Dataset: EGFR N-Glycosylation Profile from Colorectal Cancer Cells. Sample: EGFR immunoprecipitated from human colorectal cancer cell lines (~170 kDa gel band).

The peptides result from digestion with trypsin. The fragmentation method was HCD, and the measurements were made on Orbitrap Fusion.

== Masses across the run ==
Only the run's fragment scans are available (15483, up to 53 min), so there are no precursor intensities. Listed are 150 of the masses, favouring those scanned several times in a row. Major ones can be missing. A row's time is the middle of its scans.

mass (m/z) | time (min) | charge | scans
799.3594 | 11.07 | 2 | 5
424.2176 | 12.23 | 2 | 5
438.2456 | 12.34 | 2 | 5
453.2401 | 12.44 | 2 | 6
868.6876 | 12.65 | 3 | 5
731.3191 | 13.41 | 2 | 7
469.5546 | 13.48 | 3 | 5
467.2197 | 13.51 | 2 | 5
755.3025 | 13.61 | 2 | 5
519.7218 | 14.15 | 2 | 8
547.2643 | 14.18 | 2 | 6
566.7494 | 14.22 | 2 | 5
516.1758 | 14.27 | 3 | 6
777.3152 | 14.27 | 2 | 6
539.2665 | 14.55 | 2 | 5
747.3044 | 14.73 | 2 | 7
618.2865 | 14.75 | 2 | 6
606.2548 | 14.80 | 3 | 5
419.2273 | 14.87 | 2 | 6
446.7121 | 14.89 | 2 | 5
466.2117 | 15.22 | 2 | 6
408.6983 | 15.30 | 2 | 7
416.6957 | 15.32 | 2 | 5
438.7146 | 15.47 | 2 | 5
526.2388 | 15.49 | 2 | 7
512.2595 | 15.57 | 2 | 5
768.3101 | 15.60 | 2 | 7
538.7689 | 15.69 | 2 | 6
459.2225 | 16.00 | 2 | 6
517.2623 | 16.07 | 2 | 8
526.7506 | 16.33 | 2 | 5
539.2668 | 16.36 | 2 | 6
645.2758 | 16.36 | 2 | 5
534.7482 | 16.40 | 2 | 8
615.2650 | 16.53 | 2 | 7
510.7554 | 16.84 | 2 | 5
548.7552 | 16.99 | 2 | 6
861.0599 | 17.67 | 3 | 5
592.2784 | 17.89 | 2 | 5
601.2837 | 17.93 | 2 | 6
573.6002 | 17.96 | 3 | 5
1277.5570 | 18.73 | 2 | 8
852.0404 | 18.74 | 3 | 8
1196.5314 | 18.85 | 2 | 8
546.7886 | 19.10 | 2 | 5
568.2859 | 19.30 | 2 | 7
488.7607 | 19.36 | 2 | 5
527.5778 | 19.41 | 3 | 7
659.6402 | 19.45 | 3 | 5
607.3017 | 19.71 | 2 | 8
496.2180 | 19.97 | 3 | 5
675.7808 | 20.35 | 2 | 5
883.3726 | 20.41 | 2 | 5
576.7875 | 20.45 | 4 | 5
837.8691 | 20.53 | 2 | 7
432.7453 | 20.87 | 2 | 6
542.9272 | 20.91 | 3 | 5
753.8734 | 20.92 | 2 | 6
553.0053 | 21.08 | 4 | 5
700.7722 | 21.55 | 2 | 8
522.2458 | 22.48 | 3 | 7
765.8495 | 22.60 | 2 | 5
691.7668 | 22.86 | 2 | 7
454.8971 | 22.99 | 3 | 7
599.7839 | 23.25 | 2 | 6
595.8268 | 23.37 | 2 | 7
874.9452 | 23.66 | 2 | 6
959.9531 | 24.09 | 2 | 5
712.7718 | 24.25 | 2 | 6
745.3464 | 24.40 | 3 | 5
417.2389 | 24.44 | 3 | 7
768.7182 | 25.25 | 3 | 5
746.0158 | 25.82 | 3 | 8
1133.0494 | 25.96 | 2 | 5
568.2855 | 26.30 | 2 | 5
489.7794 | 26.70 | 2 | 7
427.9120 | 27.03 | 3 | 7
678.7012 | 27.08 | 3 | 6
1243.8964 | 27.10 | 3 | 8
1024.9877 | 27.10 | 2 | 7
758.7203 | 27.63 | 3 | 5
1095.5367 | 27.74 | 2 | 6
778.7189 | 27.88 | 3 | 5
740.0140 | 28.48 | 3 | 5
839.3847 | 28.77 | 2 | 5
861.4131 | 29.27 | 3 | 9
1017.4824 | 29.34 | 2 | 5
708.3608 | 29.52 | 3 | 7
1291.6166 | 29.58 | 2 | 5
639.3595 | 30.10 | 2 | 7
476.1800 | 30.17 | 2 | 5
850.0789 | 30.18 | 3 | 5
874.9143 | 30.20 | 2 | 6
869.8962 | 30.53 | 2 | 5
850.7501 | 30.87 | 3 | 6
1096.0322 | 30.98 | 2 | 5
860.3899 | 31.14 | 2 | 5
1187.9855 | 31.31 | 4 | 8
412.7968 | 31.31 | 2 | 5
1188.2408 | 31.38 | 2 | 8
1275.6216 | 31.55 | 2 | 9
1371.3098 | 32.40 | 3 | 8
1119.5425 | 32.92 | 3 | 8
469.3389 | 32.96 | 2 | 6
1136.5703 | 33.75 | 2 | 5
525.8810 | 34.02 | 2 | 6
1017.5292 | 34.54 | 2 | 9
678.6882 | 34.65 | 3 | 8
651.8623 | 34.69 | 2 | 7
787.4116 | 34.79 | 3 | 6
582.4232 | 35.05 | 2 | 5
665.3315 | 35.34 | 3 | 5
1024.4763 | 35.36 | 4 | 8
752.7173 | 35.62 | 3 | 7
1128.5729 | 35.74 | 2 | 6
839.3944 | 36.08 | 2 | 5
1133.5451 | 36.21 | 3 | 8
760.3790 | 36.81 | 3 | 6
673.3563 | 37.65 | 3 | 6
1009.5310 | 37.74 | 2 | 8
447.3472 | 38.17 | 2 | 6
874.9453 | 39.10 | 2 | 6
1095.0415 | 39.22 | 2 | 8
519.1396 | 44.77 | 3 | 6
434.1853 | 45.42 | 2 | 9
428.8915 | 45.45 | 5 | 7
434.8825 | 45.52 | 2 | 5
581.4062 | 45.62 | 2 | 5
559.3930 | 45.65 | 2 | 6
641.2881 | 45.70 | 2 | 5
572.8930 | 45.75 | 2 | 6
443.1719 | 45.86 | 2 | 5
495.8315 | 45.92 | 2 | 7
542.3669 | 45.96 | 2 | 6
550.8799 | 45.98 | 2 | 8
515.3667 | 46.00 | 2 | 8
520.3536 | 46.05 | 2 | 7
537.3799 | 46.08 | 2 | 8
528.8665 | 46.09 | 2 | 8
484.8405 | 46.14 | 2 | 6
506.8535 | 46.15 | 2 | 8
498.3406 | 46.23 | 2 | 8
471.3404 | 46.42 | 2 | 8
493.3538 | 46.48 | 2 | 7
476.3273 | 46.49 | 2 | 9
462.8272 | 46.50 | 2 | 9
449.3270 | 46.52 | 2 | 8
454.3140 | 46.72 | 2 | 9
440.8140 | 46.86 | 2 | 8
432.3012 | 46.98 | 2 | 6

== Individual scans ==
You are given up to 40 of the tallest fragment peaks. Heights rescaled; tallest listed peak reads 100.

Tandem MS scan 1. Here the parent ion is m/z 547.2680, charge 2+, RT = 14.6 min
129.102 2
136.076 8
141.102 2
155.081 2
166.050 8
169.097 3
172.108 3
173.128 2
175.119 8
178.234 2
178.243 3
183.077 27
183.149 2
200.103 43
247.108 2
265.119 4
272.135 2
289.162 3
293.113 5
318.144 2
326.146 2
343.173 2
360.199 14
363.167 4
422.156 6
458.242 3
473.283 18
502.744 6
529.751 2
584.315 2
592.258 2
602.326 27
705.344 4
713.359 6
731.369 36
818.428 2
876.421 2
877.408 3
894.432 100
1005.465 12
Assignments: 175.119 (y1 +R), 289.162 (y2 +N), 360.199 (y3 +A), 473.283 (y4 +I), 602.326 (y5 +E), 731.369 (y6 +E), 894.432 (y7 +Y), 200.103 (b2 +AQ), 363.167 (b3 +Y), 272.135 (y2-NH3), 343.173 (y3-NH3), 584.315 (y5-H2O), 713.359 (y6-H2O), 876.421 (y7-H2O), 877.408 (y7-NH3), 1005.465 (y8-NH3), 502.744 (y8-H2O 2+), 183.077 (b2-NH3), 172.108 (a2), 265.119 (YE-CO internal), 293.113 (YE internal), 422.156 (YEE internal), 136.076 (Y immonium)
Call: AQYEEIANR
Certainty: very high

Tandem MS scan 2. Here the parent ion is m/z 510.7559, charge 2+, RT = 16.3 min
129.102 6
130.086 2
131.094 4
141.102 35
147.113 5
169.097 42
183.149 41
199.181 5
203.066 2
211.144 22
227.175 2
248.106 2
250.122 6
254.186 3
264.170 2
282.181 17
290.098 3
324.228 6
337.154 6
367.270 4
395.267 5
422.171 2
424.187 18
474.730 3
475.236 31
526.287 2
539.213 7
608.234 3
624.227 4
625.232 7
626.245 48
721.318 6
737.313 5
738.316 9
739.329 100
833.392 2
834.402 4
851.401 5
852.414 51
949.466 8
Assignments: 147.113 (y1 +K), 250.122 (y2 +C), 337.154 (y3 +S), 424.187 (y4 +S), 539.213 (y5 +D), 626.245 (y6 +S), 739.329 (y7 +L), 852.414 (y8 +I), 949.466 (y9 +P), 475.236 (y9 2+), 169.097 (b2 +AP), 282.181 (b3 +I), 395.267 (b4 +L), 129.102 (y1-H2O), 130.086 (y1-NH3), 608.234 (y6-H2O), 721.318 (y7-H2O), 834.402 (y8-H2O), 264.170 (b3-H2O), 141.102 (a2), 254.186 (a3), 367.270 (a4), 183.149 (PI-CO internal), 199.181 (IL-CO internal), 203.066 (SD internal), 211.144 (PI internal), 227.175 (IL internal), 290.098 (SDS internal), 324.228 (PIL internal), 526.287 (PILSD internal)
Call: APILSDSSCK
Certainty: very high

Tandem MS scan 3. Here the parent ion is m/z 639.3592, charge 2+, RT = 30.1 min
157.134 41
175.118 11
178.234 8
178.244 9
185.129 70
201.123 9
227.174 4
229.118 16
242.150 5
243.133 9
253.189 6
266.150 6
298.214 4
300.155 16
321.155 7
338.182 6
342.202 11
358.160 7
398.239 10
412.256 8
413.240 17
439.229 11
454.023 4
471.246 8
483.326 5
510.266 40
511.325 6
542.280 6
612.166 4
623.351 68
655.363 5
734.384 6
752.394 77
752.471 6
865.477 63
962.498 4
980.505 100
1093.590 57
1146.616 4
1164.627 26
Assignments: 175.118 (y1 +R), 338.182 (y2 +Y), 439.229 (y3 +T), 510.266 (y4 +A), 623.351 (y5 +I), 752.394 (y6 +E), 865.477 (y7 +I), 980.505 (y8 +D), 1093.590 (y9 +L), 1164.627 (y10 +A), 185.129 (b2 +LA), 298.214 (b3 +L), 413.240 (b4 +D), 655.363 (b6 +IE), 321.155 (y2-NH3), 734.384 (y6-H2O), 962.498 (y8-H2O), 1146.616 (y10-H2O), 157.134 (a2), 201.123 (LD-CO internal), 229.118 (LD internal), 243.133 (IE internal), 300.155 (ALD internal), 342.202 (LDI internal), 358.160 (DIE internal), 471.246 (LDIE internal)
Call: LALDIEIATYR
Certainty: low
Also possible: LALDLEIATYR [low]

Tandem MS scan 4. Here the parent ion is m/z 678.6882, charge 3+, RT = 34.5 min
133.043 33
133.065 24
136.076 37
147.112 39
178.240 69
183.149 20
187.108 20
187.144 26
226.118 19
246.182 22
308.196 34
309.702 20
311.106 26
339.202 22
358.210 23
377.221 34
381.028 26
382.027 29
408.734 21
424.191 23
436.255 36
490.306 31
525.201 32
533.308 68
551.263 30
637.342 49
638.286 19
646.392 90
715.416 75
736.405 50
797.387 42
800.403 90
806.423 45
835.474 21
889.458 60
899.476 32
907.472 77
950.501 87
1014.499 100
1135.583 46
Assignments: 147.112 (y1 +K), 246.182 (y2 +V), 377.221 (y3 +M), 490.306 (y4 +I), 637.342 (y5 +M(+15.99)), 800.403 (y6 +Y), 899.476 (y7 +V), 1014.499 (y8 +D), 339.202 (b3 +LPQ), 436.255 (b4 +P), 533.308 (b5 +P), 646.392 (b6 +I), 806.423 (b7 +C(+57.02)), 907.472 (b8 +T), 1135.583 (b10 +ID), 736.405 (y6-CH4SO), 835.474 (y7-CH4SO), 950.501 (y8-CH4SO), 889.458 (b8-H2O), 183.149 (a2), 226.118 (PQ internal), 308.196 (PPI internal), 311.106 (YM(+15.99) internal), 424.191 (YM(+15.99)I internal), 525.201 (DVYM(+15.99) internal), 133.043 (C(cam) immonium), 136.076 (Y immonium)
Call: LPQPPIC(+57.02)TIDVYM(+15.99)IMVK
Certainty: high
Also possible: PLQPPIC(+57.02)TIDVYM(+15.99)IMVK [very low]

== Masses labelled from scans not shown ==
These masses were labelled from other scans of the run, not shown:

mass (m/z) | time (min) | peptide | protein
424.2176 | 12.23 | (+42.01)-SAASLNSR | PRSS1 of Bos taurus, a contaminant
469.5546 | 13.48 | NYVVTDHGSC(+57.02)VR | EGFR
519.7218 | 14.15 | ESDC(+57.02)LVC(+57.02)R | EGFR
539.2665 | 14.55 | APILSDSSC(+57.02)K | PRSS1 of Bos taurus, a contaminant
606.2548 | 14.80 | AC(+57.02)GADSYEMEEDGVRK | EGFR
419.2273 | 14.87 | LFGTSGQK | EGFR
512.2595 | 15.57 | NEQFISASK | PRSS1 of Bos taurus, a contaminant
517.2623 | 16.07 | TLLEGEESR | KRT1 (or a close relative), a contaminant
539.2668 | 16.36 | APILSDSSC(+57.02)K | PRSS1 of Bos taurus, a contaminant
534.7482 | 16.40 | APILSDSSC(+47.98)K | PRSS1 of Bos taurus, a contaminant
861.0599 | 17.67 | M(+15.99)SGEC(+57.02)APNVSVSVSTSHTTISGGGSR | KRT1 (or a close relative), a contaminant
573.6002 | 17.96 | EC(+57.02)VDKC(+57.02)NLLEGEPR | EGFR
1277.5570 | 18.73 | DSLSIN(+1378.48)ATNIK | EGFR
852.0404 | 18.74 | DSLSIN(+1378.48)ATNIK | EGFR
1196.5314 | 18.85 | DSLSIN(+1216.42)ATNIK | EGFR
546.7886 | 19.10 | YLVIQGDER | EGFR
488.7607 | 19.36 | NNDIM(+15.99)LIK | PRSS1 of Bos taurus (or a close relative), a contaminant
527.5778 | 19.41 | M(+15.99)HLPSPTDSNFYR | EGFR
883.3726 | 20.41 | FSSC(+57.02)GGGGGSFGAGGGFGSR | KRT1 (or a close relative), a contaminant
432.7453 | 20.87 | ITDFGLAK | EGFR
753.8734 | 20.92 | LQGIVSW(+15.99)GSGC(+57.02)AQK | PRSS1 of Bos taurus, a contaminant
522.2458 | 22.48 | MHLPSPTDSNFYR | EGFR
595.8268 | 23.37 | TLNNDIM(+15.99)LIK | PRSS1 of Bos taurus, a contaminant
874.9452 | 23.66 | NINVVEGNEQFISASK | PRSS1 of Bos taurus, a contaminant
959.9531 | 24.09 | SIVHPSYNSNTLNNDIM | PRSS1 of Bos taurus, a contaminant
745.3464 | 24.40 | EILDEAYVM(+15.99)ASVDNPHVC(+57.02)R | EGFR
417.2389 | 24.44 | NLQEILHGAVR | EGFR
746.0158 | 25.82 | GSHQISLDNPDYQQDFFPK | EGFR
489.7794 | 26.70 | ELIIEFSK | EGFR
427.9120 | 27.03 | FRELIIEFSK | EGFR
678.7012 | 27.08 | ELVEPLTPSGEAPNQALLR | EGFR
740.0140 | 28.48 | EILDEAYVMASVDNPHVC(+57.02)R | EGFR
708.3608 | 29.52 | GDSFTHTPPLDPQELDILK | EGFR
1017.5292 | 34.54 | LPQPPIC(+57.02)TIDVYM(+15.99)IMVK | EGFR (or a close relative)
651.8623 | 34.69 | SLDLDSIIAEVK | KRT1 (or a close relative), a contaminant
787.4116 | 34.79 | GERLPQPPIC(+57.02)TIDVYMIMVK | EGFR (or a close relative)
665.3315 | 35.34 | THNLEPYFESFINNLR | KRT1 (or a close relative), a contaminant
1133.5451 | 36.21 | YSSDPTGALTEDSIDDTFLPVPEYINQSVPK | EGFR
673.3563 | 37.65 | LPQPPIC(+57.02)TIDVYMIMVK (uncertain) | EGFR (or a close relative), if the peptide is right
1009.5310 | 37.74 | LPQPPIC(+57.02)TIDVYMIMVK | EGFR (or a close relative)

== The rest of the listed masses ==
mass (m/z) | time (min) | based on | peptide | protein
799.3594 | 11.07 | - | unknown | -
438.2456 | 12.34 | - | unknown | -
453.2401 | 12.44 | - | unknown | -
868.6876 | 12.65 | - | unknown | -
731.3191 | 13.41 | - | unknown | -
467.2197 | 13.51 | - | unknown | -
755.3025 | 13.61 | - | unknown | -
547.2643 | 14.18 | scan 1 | AQYEEIANR | KRT5 (or a close relative), a contaminant
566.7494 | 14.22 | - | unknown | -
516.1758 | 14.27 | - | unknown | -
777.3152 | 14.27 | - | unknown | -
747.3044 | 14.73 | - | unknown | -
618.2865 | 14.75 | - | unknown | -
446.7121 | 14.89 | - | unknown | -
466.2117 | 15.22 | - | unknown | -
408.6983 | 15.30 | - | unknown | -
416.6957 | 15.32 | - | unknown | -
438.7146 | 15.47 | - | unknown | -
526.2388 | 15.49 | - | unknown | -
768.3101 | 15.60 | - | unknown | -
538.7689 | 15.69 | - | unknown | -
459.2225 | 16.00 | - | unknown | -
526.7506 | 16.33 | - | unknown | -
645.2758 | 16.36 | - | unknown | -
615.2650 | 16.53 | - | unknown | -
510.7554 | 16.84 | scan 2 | APILSDSSCK | PRSS1 of Bos taurus, a contaminant
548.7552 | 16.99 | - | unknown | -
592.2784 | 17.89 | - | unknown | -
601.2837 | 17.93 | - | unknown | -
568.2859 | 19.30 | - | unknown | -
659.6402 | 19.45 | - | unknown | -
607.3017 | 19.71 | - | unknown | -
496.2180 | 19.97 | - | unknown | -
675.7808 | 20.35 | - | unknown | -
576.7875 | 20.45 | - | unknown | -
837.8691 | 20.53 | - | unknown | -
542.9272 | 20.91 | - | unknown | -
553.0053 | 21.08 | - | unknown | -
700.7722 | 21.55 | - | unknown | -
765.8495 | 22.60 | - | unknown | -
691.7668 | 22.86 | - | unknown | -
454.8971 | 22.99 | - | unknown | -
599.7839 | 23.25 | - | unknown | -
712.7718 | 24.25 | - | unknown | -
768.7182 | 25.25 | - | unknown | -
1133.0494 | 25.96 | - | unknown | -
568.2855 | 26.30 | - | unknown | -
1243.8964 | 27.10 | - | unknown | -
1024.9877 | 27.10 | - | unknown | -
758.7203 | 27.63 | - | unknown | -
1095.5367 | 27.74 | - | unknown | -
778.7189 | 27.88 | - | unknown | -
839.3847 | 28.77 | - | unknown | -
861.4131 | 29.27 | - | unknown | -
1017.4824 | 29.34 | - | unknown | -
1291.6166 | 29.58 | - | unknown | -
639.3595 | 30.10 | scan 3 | LALDIEIATYR (I or L uncertain) | KRT1 (or a close relative), a contaminant
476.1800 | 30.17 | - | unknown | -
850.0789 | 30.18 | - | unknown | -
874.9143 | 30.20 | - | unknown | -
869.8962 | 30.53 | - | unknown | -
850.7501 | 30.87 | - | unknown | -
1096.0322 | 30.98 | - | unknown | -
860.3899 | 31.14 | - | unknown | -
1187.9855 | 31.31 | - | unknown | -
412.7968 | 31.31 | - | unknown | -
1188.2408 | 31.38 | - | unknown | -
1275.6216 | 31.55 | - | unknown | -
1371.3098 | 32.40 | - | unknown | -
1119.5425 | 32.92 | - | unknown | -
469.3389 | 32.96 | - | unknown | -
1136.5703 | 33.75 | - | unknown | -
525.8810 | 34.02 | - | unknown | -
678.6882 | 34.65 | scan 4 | LPQPPIC(+57.02)TIDVYM(+15.99)IMVK | EGFR (or a close relative)
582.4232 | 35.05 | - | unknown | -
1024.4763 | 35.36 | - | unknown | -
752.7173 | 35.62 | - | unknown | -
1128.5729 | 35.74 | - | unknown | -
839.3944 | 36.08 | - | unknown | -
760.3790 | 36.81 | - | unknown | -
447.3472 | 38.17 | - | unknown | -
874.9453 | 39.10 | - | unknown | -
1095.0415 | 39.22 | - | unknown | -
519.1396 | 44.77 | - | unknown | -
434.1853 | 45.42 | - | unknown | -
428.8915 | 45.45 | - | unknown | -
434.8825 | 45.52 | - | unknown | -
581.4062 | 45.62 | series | probably an ethoxylated polymer, one of a series 44.026 Da apart in neutral mass | -
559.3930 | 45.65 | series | probably an ethoxylated polymer, one of a series 44.026 Da apart in neutral mass | -
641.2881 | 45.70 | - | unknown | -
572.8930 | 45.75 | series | probably an ethoxylated polymer, one of a series 44.026 Da apart in neutral mass | -
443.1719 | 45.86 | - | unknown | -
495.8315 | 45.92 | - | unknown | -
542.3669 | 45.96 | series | probably an ethoxylated polymer, one of a series 44.026 Da apart in neutral mass | -
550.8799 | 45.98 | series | probably an ethoxylated polymer, one of a series 44.026 Da apart in neutral mass | -
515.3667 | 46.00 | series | probably an ethoxylated polymer, one of a series 44.026 Da apart in neutral mass | -
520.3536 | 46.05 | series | probably an ethoxylated polymer, one of a series 44.026 Da apart in neutral mass | -
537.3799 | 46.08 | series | probably an ethoxylated polymer, one of a series 44.026 Da apart in neutral mass | -
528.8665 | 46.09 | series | probably an ethoxylated polymer, one of a series 44.026 Da apart in neutral mass | -
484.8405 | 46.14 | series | probably an ethoxylated polymer, one of a series 44.026 Da apart in neutral mass | -
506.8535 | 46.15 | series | probably an ethoxylated polymer, one of a series 44.026 Da apart in neutral mass | -
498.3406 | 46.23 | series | probably an ethoxylated polymer, one of a series 44.026 Da apart in neutral mass | -
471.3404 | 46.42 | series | probably an ethoxylated polymer, one of a series 44.026 Da apart in neutral mass | -
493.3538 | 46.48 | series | probably an ethoxylated polymer, one of a series 44.026 Da apart in neutral mass | -
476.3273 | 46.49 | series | probably an ethoxylated polymer, one of a series 44.026 Da apart in neutral mass | -
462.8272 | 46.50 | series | probably an ethoxylated polymer, one of a series 44.026 Da apart in neutral mass | -
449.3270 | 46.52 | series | probably an ethoxylated polymer, one of a series 44.026 Da apart in neutral mass | -
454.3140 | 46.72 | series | probably an ethoxylated polymer, one of a series 44.026 Da apart in neutral mass | -
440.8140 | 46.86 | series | probably an ethoxylated polymer, one of a series 44.026 Da apart in neutral mass | -
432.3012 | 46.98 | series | probably an ethoxylated polymer, one of a series 44.026 Da apart in neutral mass | -

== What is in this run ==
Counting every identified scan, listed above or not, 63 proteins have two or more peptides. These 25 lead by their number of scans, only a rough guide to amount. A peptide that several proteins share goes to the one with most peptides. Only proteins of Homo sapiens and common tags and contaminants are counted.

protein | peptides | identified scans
Serine protease 1 (PRSS1, P00760, Bos taurus), a common contaminant | 77 | 369
Epidermal growth factor receptor (EGFR, P00533) | 112 | 362
Keratin, type II cytoskeletal 1 (KRT1, P04264), a common contaminant | 45 | 110
Myosin-9 (MYH9, P35579) | 73 | 99
Alpha-2-macroglobulin (A2M, Q7SIH1, Bos taurus), a common contaminant | 48 | 62
Keratin, type I cytoskeletal 10 (KRT10, P13645), a common contaminant | 33 | 53
Keratin, type I cytoskeletal 9 (KRT9, P35527), a common contaminant | 23 | 47
Fibronectin (FN1, P02751) | 34 | 43
Keratin, type II cytoskeletal 2 epidermal (KRT2, P35908), a common contaminant | 23 | 29
Albumin (ALB, P02769, Bos taurus), a common contaminant | 21 | 27
Epiplakin (EPPK1, P58107) | 23 | 25
Enhancer of mRNA-decapping protein 4 (EDC4, Q6P2E9) | 22 | 23
Structural maintenance of chromosomes protein 4 (SMC4, Q9NTJ3) | 18 | 21
Putative ATP-dependent RNA helicase DHX57 (DHX57, Q6P158) | 19 | 19
Tensin-3 (TNS3, Q68CZ2) | 18 | 19
Myosin-14 (MYH14, Q7Z406) | 18 | 18
Structural maintenance of chromosomes protein 1A (SMC1A, Q14683) | 17 | 18
Keratin, type I cytoskeletal 14 (KRT14, P02533), a common contaminant | 15 | 18
Ribosome-binding protein 1 (RRBP1, Q9P2E9) | 15 | 16
Keratin, type II cytoskeletal 6A (KRT6A, P02538) (or a close relative), a common contaminant | 14 | 16
ATP-dependent RNA helicase DHX29 (DHX29, Q7Z478) | 14 | 14
Myosin-10 (MYH10, P35580) | 13 | 13
Clathrin heavy chain 1 (CLTC, Q00610) | 12 | 12
Keratin, type I cytoskeletal 16 (KRT16, P08779), a common contaminant | 9 | 12
Desmoplakin (DSP, P15924) | 10 | 10